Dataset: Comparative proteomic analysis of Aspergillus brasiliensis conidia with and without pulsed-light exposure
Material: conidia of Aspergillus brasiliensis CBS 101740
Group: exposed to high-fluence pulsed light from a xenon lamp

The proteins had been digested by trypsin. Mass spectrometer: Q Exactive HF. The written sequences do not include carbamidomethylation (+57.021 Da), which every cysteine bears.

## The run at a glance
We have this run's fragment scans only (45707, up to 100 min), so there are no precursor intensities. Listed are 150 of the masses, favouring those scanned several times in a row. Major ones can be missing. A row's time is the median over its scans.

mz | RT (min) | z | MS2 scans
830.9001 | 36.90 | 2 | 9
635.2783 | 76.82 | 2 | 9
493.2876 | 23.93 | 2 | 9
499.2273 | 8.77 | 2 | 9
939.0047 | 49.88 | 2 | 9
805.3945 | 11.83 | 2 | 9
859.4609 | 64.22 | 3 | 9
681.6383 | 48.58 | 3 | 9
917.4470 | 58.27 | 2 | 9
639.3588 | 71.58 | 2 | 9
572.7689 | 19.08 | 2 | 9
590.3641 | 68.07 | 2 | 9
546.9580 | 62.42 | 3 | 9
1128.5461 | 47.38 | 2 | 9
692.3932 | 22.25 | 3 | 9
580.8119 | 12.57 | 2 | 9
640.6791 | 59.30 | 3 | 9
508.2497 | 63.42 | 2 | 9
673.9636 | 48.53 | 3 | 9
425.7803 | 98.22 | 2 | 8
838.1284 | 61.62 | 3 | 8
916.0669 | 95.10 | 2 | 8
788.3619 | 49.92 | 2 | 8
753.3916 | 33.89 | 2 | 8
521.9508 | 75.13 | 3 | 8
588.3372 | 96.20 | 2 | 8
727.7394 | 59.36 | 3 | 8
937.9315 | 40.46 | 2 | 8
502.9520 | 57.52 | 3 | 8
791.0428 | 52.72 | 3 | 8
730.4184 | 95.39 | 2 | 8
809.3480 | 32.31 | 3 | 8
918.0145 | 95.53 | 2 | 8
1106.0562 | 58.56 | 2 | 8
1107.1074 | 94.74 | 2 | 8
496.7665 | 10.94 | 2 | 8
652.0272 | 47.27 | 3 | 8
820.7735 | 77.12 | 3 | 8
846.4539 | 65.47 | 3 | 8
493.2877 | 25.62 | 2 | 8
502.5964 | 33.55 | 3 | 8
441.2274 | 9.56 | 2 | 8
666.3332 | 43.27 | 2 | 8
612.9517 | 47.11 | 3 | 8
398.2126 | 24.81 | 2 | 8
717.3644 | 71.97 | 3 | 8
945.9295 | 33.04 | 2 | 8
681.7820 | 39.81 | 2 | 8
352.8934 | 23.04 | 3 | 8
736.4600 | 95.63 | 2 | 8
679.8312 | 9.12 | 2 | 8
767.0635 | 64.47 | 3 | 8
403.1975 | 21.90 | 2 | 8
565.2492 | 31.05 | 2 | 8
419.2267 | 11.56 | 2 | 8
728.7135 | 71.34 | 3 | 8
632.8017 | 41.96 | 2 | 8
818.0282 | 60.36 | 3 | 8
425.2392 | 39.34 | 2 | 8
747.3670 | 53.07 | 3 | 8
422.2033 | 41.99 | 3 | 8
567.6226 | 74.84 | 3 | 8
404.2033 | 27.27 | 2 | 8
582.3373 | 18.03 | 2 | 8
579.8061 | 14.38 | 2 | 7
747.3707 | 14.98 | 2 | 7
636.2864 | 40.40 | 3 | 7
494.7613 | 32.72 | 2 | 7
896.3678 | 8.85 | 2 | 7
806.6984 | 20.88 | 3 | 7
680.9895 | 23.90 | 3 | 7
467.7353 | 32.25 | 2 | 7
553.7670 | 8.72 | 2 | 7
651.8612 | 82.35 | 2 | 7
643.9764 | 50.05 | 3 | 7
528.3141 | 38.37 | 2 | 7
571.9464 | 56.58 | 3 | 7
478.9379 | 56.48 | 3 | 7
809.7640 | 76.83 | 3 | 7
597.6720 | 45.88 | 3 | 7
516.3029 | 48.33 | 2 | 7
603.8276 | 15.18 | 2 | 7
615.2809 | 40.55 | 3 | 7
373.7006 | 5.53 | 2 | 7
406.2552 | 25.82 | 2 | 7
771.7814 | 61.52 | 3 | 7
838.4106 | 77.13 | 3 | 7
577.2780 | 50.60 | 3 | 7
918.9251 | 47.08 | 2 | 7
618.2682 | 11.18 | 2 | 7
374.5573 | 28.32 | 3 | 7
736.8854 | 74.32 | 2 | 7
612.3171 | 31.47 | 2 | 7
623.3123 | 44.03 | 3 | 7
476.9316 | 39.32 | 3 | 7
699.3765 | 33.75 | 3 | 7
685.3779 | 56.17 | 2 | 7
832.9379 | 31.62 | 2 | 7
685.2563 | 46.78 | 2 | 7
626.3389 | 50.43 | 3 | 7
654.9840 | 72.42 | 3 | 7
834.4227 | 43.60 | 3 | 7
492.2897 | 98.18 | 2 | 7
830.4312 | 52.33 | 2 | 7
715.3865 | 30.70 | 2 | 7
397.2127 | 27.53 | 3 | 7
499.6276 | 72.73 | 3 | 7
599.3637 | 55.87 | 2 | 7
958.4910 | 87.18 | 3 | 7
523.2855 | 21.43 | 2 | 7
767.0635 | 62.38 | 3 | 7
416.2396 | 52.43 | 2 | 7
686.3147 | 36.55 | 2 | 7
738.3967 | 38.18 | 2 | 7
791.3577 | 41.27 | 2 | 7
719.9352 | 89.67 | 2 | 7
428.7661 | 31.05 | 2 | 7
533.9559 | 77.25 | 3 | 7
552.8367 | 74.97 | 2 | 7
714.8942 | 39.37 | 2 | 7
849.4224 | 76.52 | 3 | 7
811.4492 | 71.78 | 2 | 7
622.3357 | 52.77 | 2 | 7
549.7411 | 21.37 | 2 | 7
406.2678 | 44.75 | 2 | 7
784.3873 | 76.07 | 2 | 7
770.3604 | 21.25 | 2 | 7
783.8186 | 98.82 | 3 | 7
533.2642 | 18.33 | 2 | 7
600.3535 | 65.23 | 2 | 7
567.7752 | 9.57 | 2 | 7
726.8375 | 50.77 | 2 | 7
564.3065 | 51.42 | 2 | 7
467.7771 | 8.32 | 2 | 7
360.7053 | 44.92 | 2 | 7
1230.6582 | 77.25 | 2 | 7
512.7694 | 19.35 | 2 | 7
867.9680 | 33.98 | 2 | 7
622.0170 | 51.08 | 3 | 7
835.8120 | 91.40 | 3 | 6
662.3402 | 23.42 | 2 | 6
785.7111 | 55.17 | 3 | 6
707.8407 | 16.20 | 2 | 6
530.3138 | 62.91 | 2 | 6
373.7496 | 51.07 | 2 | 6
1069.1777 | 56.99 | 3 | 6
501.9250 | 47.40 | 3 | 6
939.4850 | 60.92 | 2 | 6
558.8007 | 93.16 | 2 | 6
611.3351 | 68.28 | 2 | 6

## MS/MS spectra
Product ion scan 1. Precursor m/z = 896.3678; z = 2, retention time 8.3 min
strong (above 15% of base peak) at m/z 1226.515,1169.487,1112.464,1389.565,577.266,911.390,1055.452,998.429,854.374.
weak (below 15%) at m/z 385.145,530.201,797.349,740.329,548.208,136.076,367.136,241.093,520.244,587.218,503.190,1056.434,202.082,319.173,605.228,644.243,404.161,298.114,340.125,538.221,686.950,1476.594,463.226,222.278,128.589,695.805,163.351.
Annotation:
- y3 +GSR, 319.173
- y5 +GS, 463.226
- y6 +G, 520.244
- y7 +G, 577.266
- y8 +Y, 740.329
- y9 +G, 797.349
- y10 +G, 854.374
- y11 +G, 911.390
- y12 +S, 998.429
- y13 +G, 1055.452
- y14 +G, 1112.464
- y15 +G, 1169.487
- y16 +G, 1226.515
- y17 +Y, 1389.565
- y18 +S, 1476.594
- b3 +GGS, 202.082
- b4-H2O, 241.093
- b5-H2O, 298.114
- b6-H2O, 385.145
- b7-H2O, 548.208
- b8-H2O, 605.228
- Y immonium, 136.076
Peptide matches: {"GGSGGSYGGGGSGGGYGGGSGSR": "99%"}
Source protein: Keratin, type I cytoskeletal 9 (KRT9, P35527, Homo sapiens) (or a close relative), a common contaminant

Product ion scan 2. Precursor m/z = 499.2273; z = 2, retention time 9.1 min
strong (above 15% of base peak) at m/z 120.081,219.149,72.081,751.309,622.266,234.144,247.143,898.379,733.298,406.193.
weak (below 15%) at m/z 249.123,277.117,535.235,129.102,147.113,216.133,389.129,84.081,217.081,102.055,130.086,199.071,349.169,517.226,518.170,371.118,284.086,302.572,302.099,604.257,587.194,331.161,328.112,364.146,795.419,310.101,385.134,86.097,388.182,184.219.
Annotation:
- y1 +K, 147.113
- y2 +S, 234.144
- y3 +D, 349.169
- y4 +G, 406.193
- y5 +E, 535.235
- y6 +S, 622.266
- y7 +E, 751.309
- y8 +F, 898.379
- b2 +VF, 247.143
- y1-H2O, 129.102
- y1-NH3, 130.086
- y2-H2O, 216.133
- y3-H2O, 331.161
- y4-H2O, 388.182
- y5-H2O, 517.226
- y6-H2O, 604.257
- y7-H2O, 733.298
- a2, 219.149
- int. ES-H2O, 199.071
- int. ES, 217.081
- int. FE-CO, 249.123
- int. FE, 277.117
- int. EGD-H2O, 284.086
- int. EGD, 302.099
- int. SEGD, 389.129
- V immonium, 72.081
- K-NH3 immonium, 84.081
- E immonium, 102.055
- F immonium, 120.081
Peptide matches: {"VFESEGDSK": "99%"}
Source protein: Phosphatidylserine decarboxylase (ASPBRDRAFT_49221, A0A1L9U396)

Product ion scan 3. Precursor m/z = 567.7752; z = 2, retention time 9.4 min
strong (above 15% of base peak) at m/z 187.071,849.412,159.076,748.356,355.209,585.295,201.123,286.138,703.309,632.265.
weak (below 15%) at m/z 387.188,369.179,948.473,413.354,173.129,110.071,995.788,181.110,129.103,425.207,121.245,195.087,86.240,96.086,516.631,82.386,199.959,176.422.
Annotation:
- y3 +HAK, 355.209
- y5 +TE, 585.295
- y6 +Y, 748.356
- y7 +T, 849.412
- y7++, 425.207
- y8 +V, 948.473
- b2 +DA, 187.071
- b3 +V, 286.138
- b4 +T, 387.188
- y1-H2O, 129.103
- y2-NH3, 201.123
- b4-H2O, 369.179
- a2, 159.076
- H immonium, 110.071
Peptide matches: {"DAVTYTEHAK": "99%"}
Source protein: Histone H4 (ASPBRDRAFT_64244, A0A1L9UPB4)

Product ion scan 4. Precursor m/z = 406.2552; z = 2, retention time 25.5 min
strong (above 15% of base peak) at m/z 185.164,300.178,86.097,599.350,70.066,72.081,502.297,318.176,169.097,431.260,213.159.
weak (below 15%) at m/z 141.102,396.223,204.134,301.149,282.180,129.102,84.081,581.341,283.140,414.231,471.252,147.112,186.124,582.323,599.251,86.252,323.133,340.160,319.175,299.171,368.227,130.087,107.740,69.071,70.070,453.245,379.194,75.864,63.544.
Annotation:
- y1 +K, 147.112
- y2 +G, 204.134
- y3 +N, 318.176
- y4 +L, 431.260
- y5 +A, 502.297
- y6 +P, 599.350
- y6++, 300.178
- b2 +VI, 213.159
- y1-H2O, 129.102
- y1-NH3, 130.087
- y2-H2O, 186.124
- y3-NH3, 301.149
- y4-NH3, 414.231
- y6-NH3, 582.323
- a2, 185.164
- int. PA-CO, 141.102
- int. PA, 169.097
- int. IPA, 282.180
- int. ALN, 299.171
- int. PALN, 396.223
- int. PALNG, 453.245
- P immonium, 70.066
- V immonium, 72.081
- K-NH3 immonium, 84.081
- L/I immonium, 86.097
Peptide matches: {"VIPALNGK": "99%"}
Source protein: Glyceraldehyde-3-phosphate dehydrogenase (ASPBRDRAFT_196232, A0A1L9UKG1)

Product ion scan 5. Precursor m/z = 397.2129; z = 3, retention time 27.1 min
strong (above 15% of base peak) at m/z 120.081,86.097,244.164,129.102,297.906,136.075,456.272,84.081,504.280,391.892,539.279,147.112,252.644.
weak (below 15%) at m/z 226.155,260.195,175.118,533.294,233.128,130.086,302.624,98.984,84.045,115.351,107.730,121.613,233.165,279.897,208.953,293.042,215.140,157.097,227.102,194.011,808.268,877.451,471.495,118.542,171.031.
Annotation:
- y1 +K, 147.112
- y2 +P, 244.164
- y4 +PY, 504.280
- y4++, 252.644
- y7 +PEF, 877.451
- b3++ +SPK, 157.097
- b5 +PE, 539.279
- y1-H2O, 129.102
- y1-NH3, 130.086
- y2-H2O, 226.155
- int. PE, 227.102
- E-H2O immonium, 84.045
- K-NH3 immonium, 84.081
- F immonium, 120.081
- Y immonium, 136.075
Peptide matches: {"SPKPEFPYPK": "99%"}
Source protein: 2,3-bisphosphoglycerate-independent phosphoglycerate mutase (ASPBRDRAFT_125061, A0A1L9UK64)

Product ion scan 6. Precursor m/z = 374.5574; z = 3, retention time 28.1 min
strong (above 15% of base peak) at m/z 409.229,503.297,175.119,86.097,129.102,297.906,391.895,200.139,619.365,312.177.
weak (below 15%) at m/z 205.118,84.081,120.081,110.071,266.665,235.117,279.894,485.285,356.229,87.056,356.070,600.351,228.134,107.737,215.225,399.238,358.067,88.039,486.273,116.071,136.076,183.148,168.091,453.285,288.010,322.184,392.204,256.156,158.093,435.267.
Annotation:
- y1 +R, 175.119
- y2 +H, 312.177
- y3 +P, 409.229
- y3++, 205.118
- y5 +PL, 619.365
- b2 +NL, 228.134
- b3 +K, 356.229
- b4 +F, 503.297
- b5 +P, 600.351
- y1-NH3, 158.093
- y3-NH3, 392.204
- b4-H2O, 485.285
- b4-NH3, 486.273
- a1, 87.056
- a2, 200.139
- int. PH, 235.117
- K-NH3 immonium, 84.081
- L/I immonium, 86.097
- H immonium, 110.071
- F immonium, 120.081
Peptide matches: {"NLKFPLPHR": "99%"}
Source protein: 60S ribosomal protein L20 (ASPBRDRAFT_40340, A0A1L9UTL2)

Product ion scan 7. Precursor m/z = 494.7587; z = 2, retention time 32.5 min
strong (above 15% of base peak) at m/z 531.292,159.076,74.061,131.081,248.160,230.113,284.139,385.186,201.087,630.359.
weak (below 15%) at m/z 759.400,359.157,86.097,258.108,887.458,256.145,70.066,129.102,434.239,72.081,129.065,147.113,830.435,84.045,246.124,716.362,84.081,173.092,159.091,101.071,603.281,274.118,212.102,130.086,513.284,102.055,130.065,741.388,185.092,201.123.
Annotation:
- y1 +K, 147.113
- y2 +T, 248.160
- y3 +W, 434.239
- y4 +P, 531.292
- y5 +V, 630.359
- y6 +E, 759.400
- y7 +A, 830.435
- y8 +G, 887.458
- b2 +TG, 159.076
- b3 +A, 230.113
- b4 +E, 359.157
- y1-H2O, 129.102
- y1-NH3, 130.086
- y4-H2O, 513.284
- y6-H2O, 741.388
- b3-H2O, 212.102
- a1, 74.061
- a2, 131.081
- int. GA-CO, 101.071
- int. GA, 129.065
- int. AE-CO, 173.092
- int. AE, 201.087
- int. PW-CO, 256.145
- int. GAE, 258.108
- int. PW, 284.139
- int. PWT, 385.186
- P immonium, 70.066
- V immonium, 72.081
- E-H2O immonium, 84.045
- K-NH3 immonium, 84.081
- E immonium, 102.055
- W immonium, 159.091
Peptide matches: {"TGAEVPWTK": "99%"}
Source protein: Acetyl-coenzyme A synthetase (ASPBRDRAFT_43884, A0A1L9UH34)

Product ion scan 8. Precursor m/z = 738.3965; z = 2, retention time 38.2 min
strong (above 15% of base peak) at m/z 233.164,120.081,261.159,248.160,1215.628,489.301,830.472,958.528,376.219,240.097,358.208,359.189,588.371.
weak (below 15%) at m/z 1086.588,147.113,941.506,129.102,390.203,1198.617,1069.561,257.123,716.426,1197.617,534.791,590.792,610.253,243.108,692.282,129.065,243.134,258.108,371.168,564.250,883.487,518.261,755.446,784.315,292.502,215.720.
Annotation:
- y1 +K, 147.113
- y2 +T, 248.160
- y3 +Q, 376.219
- y4 +L, 489.301
- y5 +V, 588.371
- y6 +Q, 716.426
- y7 +N, 830.472
- y8 +Q, 958.528
- y9 +Q, 1086.588
- y10 +E, 1215.628
- b2 +FL, 261.159
- b3 +E, 390.203
- b4 +Q, 518.261
- y1-H2O, 129.102
- y3-H2O, 358.208
- y3-NH3, 359.189
- y8-NH3, 941.506
- y9-NH3, 1069.561
- y9-H2O++, 534.791
- y10-H2O, 1197.617
- y10-NH3, 1198.617
- a2, 233.164
- int. EQ-H2O, 240.097
- int. QN, 243.108
- int. LE, 243.134
- int. QQ, 257.123
- int. EQ, 258.108
- int. QQN, 371.168
- F immonium, 120.081
Peptide matches: {"FLEQQNQVLQTK": "99%"}
Source protein: Keratin, type II cytoskeletal 1 (KRT1, P04264, Homo sapiens) (or a close relative), a common contaminant

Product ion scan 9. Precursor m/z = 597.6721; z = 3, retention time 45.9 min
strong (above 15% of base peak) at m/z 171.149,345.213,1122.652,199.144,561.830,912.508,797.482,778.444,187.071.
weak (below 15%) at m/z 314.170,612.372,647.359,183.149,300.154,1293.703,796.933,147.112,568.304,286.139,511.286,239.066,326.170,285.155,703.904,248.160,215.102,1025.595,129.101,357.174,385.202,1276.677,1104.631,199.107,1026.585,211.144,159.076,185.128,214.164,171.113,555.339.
Annotation:
- y1 +K, 147.112
- y2 +T, 248.160
- y3 +P, 345.213
- y5 +PI, 555.339
- y6 +G, 612.372
- y8 +GK, 797.482
- y9 +D, 912.508
- y10 +I, 1025.595
- y11 +P, 1122.652
- y11++, 561.830
- y13 +GN, 1293.703
- y13++, 647.359
- y14++ +L, 703.904
- y16++ +DA, 796.933
- b2 +VV, 199.144
- b3 +D, 314.170
- b4 +A, 385.202
- y1-H2O, 129.101
- y11-H2O, 1104.631
- y13-NH3, 1276.677
- a2, 171.149
- int. DA-CO, 159.076
- int. LG, 171.113
- int. PI-CO, 183.149
- int. AL, 185.128
- int. DA, 187.071
- int. PT, 199.107
- int. PI, 211.144
- int. VD, 215.102
- int. LGN, 285.155
- int. VDA, 286.139
- int. DAL, 300.154
- int. PID, 326.170
- int. DALG, 357.174
- int. PIDGK, 511.286
- int. PIDGKG, 568.304
Peptide matches: {"VVDALGNPIDGKGPIPTK": "99%"}
Source protein: ATP synthase subunit alpha (ASPBRDRAFT_43049, A0A1L9UJ47)

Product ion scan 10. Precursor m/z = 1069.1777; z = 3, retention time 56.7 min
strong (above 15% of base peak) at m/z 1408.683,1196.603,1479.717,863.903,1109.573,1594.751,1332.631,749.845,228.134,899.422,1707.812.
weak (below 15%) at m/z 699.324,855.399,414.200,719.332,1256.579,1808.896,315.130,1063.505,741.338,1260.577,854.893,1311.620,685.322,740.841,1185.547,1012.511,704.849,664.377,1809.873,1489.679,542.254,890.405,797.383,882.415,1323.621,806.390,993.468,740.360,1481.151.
Annotation:
- y6++, 414.200
- y13++, 863.903
- y14++ +A, 899.422
- b12, 1408.683
- b12++, 704.849
- b13 +A, 1479.717
- b13++, 740.360
- b14++ +N, 797.383
- b15++ +W, 890.405
- y12-H2O, 1594.751
- y13-NH3++, 855.399
- parent-NH3+++, 1063.505
Peptide matches: {"APKPNFVVEHECANWEKVDKWAEEHR": "60%", "none of these": "40%"}
Source protein: Uncharacterized protein (ASPBRDRAFT_660526, A0A1L9U8M7), if the peptide is right

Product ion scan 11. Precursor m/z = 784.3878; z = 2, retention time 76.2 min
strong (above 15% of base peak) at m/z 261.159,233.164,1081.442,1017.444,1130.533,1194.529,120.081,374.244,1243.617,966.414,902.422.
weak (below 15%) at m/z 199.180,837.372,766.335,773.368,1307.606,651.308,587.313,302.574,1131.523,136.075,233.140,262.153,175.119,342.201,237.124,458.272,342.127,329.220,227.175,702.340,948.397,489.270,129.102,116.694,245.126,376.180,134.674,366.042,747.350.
Annotation:
- y1 +R, 175.119
- y2 +S, 262.153
- y5 +EM[Oxidation]L, 651.308
- y6 +D, 766.335
- y7 +A, 837.372
- y8 +E, 966.414
- y9 +D, 1081.442
- y10 +L, 1194.529
- y11 +I, 1307.606
- b2 +LF, 261.159
- b3 +I, 374.244
- y2-NH3, 245.126
- y4-CH4SO, 458.272
- y5-CH4SO, 587.313
- y6-CH4SO, 702.340
- y8-CH4SO, 902.422
- y8-H2O, 948.397
- y9-CH4SO, 1017.444
- y10-CH4SO, 1130.533
- y11-CH4SO, 1243.617
- a2, 233.164
- int. IL-CO, 199.180
- int. IL, 227.175
- int. ILD, 342.201
- int. FILD, 489.270
- F immonium, 120.081
Peptide matches: {"LFILDEADEM[Oxidation]LSR": "99%"}
Source protein: RNA helicase (ASPBRDRAFT_378472, A0A1L9UVV3)

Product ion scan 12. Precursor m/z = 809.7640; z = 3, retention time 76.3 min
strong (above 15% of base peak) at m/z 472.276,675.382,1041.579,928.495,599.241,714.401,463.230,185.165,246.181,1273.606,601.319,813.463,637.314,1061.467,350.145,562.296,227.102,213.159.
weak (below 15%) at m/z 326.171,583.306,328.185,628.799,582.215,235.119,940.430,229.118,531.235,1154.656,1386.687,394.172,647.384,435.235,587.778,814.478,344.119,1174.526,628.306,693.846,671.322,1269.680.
Annotation:
- y2 +VK, 246.181
- y4 +PE, 472.276
- y5 +E, 601.319
- y6 +L, 714.401
- y7 +V, 813.463
- y8 +D, 928.495
- y9 +I, 1041.579
- y10 +I, 1154.656
- y11 +D, 1269.680
- b2 +VL, 213.159
- b5 +PHD, 562.296
- b6 +I, 675.382
- b12, 1273.606
- b12++, 637.314
- b13 +I, 1386.687
- b13++, 693.846
- y5-H2O, 583.306
- b12-H2O++, 628.306
- b12-NH3++, 628.799
- a2, 185.165
- a6, 647.384
- int. EP, 227.102
- int. DI, 229.118
- int. PH, 235.119
- int. DIP, 326.171
- int. IDV, 328.185
- int. NND, 344.119
- int. PHD, 350.145
- int. LPHD, 463.230
- int. PGTNND, 599.241
Peptide matches: {"VLPHDIPGTNNDIIDVLEPEVK": "99%"}
Source protein: LTD domain-containing protein (ASPBRDRAFT_61553, A0A1L9V2F2)

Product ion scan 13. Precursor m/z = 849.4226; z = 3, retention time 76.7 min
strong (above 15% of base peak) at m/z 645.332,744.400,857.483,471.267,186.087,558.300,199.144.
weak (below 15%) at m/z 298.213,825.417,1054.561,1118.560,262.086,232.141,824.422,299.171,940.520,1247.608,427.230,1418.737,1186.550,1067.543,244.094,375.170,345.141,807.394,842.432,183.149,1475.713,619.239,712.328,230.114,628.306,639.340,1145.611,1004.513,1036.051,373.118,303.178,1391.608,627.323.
Annotation:
- y2 +GR, 232.141
- y3 +A, 303.178
- y5 +PA, 471.267
- y6 +S, 558.300
- y7 +S, 645.332
- y8 +V, 744.400
- y9 +L, 857.483
- y10 +M[Oxidation], 1004.513
- y11 +N, 1118.560
- y12 +E, 1247.608
- y14 +DL, 1475.713
- b2 +GQ, 186.087
- b3 +L, 299.171
- b5 +GA, 427.230
- b7 +SN, 628.306
- b9 +TI, 842.432
- y7-H2O, 627.323
- y10-CH4SO, 940.520
- y11-CH4SO, 1054.561
- b8-NH3, 712.328
- b9-H2O, 824.422
- b9-NH3, 825.417
- int. TQ, 230.114
- int. QD, 244.094
- int. NM[Oxidation], 262.086
- int. TQD, 345.141
- int. NM[Oxidation]L, 375.170
Peptide matches: {"GQLGASNTITQDLENM[Oxidation]LVSSPAAGR": "99%"}
Source protein: Nephrocystin 3-like N-terminal domain-containing protein (ASPBRDRAFT_162737, A0A1L9U5M6)

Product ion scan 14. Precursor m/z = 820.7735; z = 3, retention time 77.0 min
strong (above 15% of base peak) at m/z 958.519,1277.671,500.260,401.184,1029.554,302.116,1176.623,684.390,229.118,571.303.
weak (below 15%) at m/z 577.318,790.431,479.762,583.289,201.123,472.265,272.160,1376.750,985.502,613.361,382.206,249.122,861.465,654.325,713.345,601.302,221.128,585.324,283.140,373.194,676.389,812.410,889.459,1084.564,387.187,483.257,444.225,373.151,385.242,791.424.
Annotation:
- y5, 577.318
- y6 +V, 676.389
- y7 +N, 790.431
- y8 +A, 861.465
- y9 +P, 958.519
- y9++, 479.762
- y10 +A, 1029.554
- y11 +F, 1176.623
- y12 +T, 1277.671
- y13 +V, 1376.750
- b2 +VE, 229.118
- b4 +TG, 387.187
- b6 +II, 613.361
- b7 +A, 684.390
- b10 +PGM[Oxidation], 985.502
- b11 +V, 1084.564
- a2, 201.123
- int. TF-CO, 221.128
- int. TF, 249.122
- int. TGI, 272.160
- int. PAN, 283.140
- int. PGM[Oxidation], 302.116
- int. APGM[Oxidation], 373.151
- int. PANV, 382.206
- int. TGII, 385.242
- int. PGM[Oxidation]V, 401.184
- int. PANVT, 483.257
- int. PGM[Oxidation]VVT, 601.302
Peptide matches: {"VETGIIAPGM[Oxidation]VVTFAPANVTTEVK": "98%"}
Source protein: Elongation factor 1-alpha (ASPBRDRAFT_180763, A0A1L9UG37)

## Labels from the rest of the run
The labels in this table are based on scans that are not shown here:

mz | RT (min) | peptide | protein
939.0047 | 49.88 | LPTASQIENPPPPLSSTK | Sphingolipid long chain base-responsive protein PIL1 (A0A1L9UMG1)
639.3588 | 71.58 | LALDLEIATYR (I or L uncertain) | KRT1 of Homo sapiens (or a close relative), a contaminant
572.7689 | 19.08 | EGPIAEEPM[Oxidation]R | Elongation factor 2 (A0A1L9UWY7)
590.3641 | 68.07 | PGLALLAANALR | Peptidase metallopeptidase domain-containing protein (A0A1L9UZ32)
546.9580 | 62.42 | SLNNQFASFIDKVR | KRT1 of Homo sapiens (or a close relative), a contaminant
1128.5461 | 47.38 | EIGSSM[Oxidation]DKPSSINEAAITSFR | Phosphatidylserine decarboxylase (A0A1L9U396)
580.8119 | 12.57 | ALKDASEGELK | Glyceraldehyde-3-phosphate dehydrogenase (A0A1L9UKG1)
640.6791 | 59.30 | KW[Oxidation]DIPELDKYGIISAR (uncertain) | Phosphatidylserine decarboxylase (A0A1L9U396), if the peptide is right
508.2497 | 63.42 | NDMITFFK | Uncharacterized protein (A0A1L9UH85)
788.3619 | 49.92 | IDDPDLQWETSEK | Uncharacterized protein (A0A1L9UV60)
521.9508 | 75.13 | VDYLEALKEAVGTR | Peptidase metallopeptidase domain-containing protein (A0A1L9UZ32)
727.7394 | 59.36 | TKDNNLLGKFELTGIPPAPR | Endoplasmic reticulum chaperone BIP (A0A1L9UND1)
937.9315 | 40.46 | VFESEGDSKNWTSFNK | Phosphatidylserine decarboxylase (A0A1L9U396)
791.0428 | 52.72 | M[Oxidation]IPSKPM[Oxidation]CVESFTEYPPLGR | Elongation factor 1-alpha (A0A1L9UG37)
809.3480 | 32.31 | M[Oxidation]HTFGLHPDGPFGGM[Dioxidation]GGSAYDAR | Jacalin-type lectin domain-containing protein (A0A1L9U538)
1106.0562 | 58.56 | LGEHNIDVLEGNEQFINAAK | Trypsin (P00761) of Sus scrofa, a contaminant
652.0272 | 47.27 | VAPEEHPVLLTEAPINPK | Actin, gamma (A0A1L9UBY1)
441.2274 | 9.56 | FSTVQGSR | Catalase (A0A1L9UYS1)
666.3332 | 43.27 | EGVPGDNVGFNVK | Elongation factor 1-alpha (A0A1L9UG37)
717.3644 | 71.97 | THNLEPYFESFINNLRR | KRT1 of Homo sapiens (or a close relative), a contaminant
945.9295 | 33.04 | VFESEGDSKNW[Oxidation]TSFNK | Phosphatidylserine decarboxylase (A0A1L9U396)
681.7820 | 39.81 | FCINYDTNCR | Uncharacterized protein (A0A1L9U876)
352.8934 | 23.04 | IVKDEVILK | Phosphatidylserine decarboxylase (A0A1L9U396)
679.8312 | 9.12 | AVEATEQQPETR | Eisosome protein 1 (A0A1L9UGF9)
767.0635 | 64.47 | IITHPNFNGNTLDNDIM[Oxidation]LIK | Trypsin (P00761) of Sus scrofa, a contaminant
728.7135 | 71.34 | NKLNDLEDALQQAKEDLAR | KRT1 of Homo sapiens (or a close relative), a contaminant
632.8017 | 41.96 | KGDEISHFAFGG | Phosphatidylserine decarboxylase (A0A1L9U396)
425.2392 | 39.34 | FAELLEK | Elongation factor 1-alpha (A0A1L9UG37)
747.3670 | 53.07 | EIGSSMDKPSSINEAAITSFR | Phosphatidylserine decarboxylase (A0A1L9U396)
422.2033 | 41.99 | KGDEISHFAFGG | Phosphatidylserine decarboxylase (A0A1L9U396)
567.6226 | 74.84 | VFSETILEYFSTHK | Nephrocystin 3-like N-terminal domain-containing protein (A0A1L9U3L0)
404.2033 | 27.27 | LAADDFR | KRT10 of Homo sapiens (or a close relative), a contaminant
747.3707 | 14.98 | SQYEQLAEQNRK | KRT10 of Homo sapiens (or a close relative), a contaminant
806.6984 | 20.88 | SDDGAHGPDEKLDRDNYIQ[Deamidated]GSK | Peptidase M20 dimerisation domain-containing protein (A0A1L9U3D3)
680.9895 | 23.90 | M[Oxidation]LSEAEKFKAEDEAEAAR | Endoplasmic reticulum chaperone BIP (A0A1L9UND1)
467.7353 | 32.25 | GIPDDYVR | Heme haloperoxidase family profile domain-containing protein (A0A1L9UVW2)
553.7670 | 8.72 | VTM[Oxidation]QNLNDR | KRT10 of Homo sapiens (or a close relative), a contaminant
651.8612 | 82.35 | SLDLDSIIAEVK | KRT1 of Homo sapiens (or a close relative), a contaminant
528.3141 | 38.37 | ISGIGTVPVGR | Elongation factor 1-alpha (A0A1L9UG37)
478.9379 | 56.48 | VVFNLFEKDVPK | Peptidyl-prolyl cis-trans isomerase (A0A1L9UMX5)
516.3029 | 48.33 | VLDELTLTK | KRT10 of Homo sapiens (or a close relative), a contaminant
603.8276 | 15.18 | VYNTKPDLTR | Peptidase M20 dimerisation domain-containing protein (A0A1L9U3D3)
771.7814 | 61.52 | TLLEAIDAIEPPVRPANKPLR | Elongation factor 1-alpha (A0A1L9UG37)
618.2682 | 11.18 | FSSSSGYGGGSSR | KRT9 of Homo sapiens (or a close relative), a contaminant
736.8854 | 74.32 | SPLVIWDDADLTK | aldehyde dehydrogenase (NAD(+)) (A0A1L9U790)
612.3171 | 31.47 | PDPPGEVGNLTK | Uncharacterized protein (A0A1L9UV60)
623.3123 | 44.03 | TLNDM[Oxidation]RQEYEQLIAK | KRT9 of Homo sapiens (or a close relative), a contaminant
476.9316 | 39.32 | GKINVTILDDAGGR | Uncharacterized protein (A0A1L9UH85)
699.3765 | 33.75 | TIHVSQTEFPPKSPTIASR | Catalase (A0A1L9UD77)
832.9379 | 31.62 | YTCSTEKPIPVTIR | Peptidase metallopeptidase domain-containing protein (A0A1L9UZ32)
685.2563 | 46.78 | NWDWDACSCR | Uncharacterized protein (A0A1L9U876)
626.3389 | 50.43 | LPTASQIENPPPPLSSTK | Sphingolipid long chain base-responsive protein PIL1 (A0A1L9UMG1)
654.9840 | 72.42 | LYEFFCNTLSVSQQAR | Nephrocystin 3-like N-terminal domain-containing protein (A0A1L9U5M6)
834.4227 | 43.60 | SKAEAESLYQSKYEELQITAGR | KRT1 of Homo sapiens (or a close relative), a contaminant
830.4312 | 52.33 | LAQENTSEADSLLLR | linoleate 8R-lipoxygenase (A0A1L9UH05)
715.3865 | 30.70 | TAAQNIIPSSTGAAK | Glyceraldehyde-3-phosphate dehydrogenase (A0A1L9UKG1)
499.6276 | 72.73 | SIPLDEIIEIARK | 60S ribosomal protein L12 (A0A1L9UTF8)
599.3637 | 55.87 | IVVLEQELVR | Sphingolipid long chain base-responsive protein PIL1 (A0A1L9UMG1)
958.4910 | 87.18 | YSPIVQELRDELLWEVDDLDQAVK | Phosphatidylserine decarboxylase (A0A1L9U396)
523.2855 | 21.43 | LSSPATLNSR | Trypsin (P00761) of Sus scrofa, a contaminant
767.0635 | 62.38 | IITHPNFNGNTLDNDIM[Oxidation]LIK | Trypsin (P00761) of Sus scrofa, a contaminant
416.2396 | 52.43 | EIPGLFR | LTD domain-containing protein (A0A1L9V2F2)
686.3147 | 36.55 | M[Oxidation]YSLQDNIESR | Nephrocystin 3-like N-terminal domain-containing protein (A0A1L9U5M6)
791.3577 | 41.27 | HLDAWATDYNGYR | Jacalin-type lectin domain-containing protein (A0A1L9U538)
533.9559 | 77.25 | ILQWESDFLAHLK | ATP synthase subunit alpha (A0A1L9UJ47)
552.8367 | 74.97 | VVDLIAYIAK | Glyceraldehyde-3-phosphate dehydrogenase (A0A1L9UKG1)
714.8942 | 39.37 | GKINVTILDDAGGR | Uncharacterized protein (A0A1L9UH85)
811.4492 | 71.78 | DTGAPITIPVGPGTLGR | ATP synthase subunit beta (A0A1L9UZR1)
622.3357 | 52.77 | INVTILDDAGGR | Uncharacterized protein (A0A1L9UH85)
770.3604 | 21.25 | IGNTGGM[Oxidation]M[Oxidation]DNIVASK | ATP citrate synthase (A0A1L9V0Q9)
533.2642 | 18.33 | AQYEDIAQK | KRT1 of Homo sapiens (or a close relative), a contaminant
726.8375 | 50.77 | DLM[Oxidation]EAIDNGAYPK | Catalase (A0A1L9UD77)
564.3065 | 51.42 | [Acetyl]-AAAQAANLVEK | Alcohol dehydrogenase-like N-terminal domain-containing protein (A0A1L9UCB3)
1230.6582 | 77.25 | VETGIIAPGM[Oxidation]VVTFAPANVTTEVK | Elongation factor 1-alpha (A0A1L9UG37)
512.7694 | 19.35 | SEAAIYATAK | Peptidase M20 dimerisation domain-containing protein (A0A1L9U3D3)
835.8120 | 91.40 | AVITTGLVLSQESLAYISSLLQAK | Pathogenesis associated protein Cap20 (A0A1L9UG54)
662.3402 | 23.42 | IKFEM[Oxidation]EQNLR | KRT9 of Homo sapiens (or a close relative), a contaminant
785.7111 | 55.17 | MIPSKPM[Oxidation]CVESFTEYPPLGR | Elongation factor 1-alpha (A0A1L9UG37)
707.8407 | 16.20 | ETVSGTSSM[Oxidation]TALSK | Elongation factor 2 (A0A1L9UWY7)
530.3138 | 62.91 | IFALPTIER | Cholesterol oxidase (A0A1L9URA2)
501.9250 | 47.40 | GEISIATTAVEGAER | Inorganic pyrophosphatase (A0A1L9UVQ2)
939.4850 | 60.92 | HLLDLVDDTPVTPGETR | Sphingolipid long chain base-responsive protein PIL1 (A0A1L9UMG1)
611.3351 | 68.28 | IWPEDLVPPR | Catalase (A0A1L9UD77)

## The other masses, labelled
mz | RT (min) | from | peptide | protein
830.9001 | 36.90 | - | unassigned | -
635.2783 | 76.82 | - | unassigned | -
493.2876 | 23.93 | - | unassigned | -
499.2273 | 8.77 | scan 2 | VFESEGDSK | Phosphatidylserine decarboxylase (A0A1L9U396)
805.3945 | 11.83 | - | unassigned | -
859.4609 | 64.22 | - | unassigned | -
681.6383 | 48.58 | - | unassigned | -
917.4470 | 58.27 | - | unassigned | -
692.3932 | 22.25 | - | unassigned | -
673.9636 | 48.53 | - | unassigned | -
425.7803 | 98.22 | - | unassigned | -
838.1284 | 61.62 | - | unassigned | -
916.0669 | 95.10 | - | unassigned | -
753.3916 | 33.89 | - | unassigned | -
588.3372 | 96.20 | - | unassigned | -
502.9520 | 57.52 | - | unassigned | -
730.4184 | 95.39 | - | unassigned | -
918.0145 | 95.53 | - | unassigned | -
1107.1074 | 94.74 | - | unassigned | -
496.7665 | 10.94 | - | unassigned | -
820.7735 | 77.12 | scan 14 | VETGIIAPGM[Oxidation]VVTFAPANVTTEVK | Elongation factor 1-alpha (A0A1L9UG37)
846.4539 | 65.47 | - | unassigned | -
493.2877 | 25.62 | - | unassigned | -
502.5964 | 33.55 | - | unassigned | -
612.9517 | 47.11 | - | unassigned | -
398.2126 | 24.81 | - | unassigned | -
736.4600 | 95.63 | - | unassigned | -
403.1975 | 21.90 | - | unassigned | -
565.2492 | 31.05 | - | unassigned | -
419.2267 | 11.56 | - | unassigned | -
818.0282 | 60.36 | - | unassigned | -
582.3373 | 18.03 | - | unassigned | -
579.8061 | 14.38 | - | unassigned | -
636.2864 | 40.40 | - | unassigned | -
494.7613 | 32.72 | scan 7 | TGAEVPWTK | Acetyl-coenzyme A synthetase (A0A1L9UH34)
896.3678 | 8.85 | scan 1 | GGSGGSYGGGGSGGGYGGGSGSR | KRT9 of Homo sapiens (or a close relative), a contaminant
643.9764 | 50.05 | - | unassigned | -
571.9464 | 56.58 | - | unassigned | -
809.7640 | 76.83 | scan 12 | VLPHDIPGTNNDIIDVLEPEVK | LTD domain-containing protein (A0A1L9V2F2)
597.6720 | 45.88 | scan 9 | VVDALGNPIDGKGPIPTK | ATP synthase subunit alpha (A0A1L9UJ47)
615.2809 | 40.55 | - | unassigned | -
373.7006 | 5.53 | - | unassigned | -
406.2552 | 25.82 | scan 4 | VIPALNGK | Glyceraldehyde-3-phosphate dehydrogenase (A0A1L9UKG1)
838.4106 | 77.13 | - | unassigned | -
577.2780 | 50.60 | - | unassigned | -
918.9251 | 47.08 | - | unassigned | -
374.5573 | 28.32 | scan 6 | NLKFPLPHR | 60S ribosomal protein L20 (A0A1L9UTL2)
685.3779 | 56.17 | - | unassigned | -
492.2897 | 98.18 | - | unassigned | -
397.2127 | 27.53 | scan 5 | SPKPEFPYPK | 2,3-bisphosphoglycerate-independent phosphoglycerate mutase (A0A1L9UK64)
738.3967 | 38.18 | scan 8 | FLEQQNQVLQTK | KRT1 of Homo sapiens (or a close relative), a contaminant
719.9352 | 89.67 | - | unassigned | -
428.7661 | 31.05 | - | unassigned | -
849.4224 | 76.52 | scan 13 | GQLGASNTITQDLENM[Oxidation]LVSSPAAGR | Nephrocystin 3-like N-terminal domain-containing protein (A0A1L9U5M6)
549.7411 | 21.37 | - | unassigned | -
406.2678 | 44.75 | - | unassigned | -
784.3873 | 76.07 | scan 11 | LFILDEADEM[Oxidation]LSR | RNA helicase (A0A1L9UVV3)
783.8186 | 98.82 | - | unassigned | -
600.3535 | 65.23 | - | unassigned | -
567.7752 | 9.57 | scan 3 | DAVTYTEHAK | Histone H4 (A0A1L9UPB4)
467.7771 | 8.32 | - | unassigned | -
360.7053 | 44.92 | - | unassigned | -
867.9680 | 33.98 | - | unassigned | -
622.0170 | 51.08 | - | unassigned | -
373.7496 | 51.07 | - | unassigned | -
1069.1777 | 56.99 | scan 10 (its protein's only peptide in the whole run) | APKPNFVVEHECANWEKVDKWAEEHR (uncertain) | Uncharacterized protein (A0A1L9U8M7), if the peptide is right (rests on one peptide)
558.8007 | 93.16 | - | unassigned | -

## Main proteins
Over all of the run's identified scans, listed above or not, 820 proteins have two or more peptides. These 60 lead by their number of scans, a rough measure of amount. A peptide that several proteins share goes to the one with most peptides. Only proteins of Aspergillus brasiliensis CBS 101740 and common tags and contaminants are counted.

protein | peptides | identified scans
Nephrocystin 3-like N-terminal domain-containing protein (ASPBRDRAFT_162737, A0A1L9U5M6) | 132 | 537
Phosphatidylserine decarboxylase (ASPBRDRAFT_49221, A0A1L9U396) | 48 | 453
Nephrocystin 3-like N-terminal domain-containing protein (ASPBRDRAFT_211648, A0A1L9U3L0) | 119 | 400
Keratin, type II cytoskeletal 1 (KRT1, P04264, Homo sapiens), a common contaminant | 54 | 254
Cholesterol oxidase (ASPBRDRAFT_204420, A0A1L9URA2) | 70 | 247
linoleate 8R-lipoxygenase (ASPBRDRAFT_127895, A0A1L9UH05) | 69 | 237
Endoplasmic reticulum chaperone BIP (ASPBRDRAFT_54786, A0A1L9UND1) | 53 | 222
Elongation factor 2 (ASPBRDRAFT_400991, A0A1L9UWY7) | 62 | 211
Elongation factor 1-alpha (ASPBRDRAFT_180763, A0A1L9UG37) | 38 | 205
Catalase (ASPBRDRAFT_130627, A0A1L9UD77) | 56 | 194
Keratin, type I cytoskeletal 10 (KRT10, P13645, Homo sapiens), a common contaminant | 43 | 192
Uncharacterized protein (ASPBRDRAFT_119451, A0A1L9USW0) | 67 | 175
Sphingolipid long chain base-responsive protein PIL1 (ASPBRDRAFT_673367, A0A1L9UMG1) | 32 | 164
Glyceraldehyde-3-phosphate dehydrogenase (ASPBRDRAFT_196232, A0A1L9UKG1) | 34 | 162
Alcohol dehydrogenase-like N-terminal domain-containing protein (ASPBRDRAFT_45633, A0A1L9UCB3) | 38 | 151
Actin, gamma (ASPBRDRAFT_46489, A0A1L9UBY1) | 29 | 143
LTD domain-containing protein (ASPBRDRAFT_61553, A0A1L9V2F2) | 29 | 139
Peptidase metallopeptidase domain-containing protein (ASPBRDRAFT_36076, A0A1L9UZ32) | 15 | 133
Transketolase (ASPBRDRAFT_194499, A0A1L9UPI5) | 43 | 132
ATP synthase subunit alpha (ASPBRDRAFT_43049, A0A1L9UJ47) | 36 | 130
aldehyde dehydrogenase (NAD(+)) (ASPBRDRAFT_33923, A0A1L9U790) | 31 | 128
Keratin, type II cytoskeletal 2 epidermal (KRT2, P35908, Homo sapiens), a common contaminant | 41 | 121
Keratin, type I cytoskeletal 9 (KRT9, P35527, Homo sapiens), a common contaminant | 28 | 118
ATP citrate synthase (ASPBRDRAFT_113236, A0A1L9V0Q9) | 46 | 117
Histidine kinase/HSP90-like ATPase domain-containing protein (ASPBRDRAFT_131464, A0A1L9UCE4) | 45 | 109
ATP synthase subunit beta (ASPBRDRAFT_228390, A0A1L9UZR1) | 27 | 109
Endoplasmic reticulum chaperone BIP (ASPBRDRAFT_42852, A0A1L9UIM5) | 37 | 106
Trypsin (P00761, Sus scrofa), a common contaminant | 5 | 106
Phosphoglycerate kinase (ASPBRDRAFT_121608, A0A1L9UQT3) | 37 | 100
Enolase (ASPBRDRAFT_129036, A0A1L9UGE4) | 28 | 99
5-methyltetrahydropteroyltriglutamate--homocysteine S-methyltransferase (ASPBRDRAFT_31046, A0A1L9UI03) | 45 | 98
UTP--glucose-1-phosphate uridylyltransferase (ASPBRDRAFT_59659, A0A1L9U4G0) | 39 | 97
Xylulose 5-phosphate/Fructose 6-phosphate phosphoketolase N-terminal domain-containing protein (ASPBRDRAFT_137379, A0A1L9U589) | 37 | 97
Aconitate hydratase, mitochondrial (ASPBRDRAFT_40905, A0A1L9UNG2) | 37 | 94
Uncharacterized protein (ASPBRDRAFT_179032, A0A1L9UH85) | 15 | 93
Eisosome protein 1 (ASPBRDRAFT_45014, A0A1L9UGF9) | 39 | 92
Formate dehydrogenase (ASPBRDRAFT_132104, A0A1L9UBY3) | 27 | 91
Uncharacterized protein (ASPBRDRAFT_193969, A0A1L9UUE7) | 47 | 90
Catalase (ASPBRDRAFT_35995, A0A1L9UYS1) | 31 | 89
Fatty acid synthase subunit beta (ASPBRDRAFT_194025, A0A1L9UV02) | 49 | 87
Pyruvate carboxylase (ASPBRDRAFT_127560, A0A1L9UI34) | 45 | 86
6-phosphogluconate dehydrogenase, decarboxylating (ASPBRDRAFT_70964, A0A1L9V0W5) | 31 | 86
DUF6987 domain-containing protein (ASPBRDRAFT_130294, A0A1L9UDQ2) | 44 | 84
Fatty acid synthase subunit alpha (ASPBRDRAFT_205359, A0A1L9UUG5) | 54 | 81
Plasma membrane ATPase (ASPBRDRAFT_131155, A0A1L9UCL1) | 32 | 81
Peptidase M20 dimerisation domain-containing protein (ASPBRDRAFT_164186, A0A1L9U3D3) | 14 | 81
Aldehyde dehydrogenase (ASPBRDRAFT_194438, A0A1L9UPC5) | 29 | 78
40S ribosomal protein S3 (ASPBRDRAFT_155391, A0A1L9UFR2) | 26 | 76
MGS-like domain-containing protein (ASPBRDRAFT_44222, A0A1L9UI06) | 34 | 74
40S ribosomal protein S4 (ASPBRDRAFT_51000, A0A1L9V2R0) | 23 | 71
Pyruvate kinase (ASPBRDRAFT_29814, A0A1L9UMT3) | 33 | 70
Catalase-peroxidase (katG, A0A1L9UU10) | 31 | 70
Oxidoreductase molybdopterin-binding domain-containing protein (ASPBRDRAFT_173972, A0A1L9UNY7) | 32 | 69
Transaldolase (ASPBRDRAFT_175619, A0A1L9ULK4) | 27 | 68
Ubiquitin-like domain-containing protein (ASPBRDRAFT_117870, A0A1L9UX45) | 10 | 66
alcohol dehydrogenase (ASPBRDRAFT_58052, A0A1L9UAX2) | 26 | 64
RNA helicase (ASPBRDRAFT_378472, A0A1L9UVV3) | 22 | 64
Large ribosomal subunit protein uL3 (ASPBRDRAFT_192519, A0A1L9UXM0) | 28 | 63
L-xylulose reductase (ASPBRDRAFT_46084, A0A1L9UB81) | 19 | 62
Acetyl-coenzyme A synthetase (ASPBRDRAFT_43884, A0A1L9UH34) | 31 | 60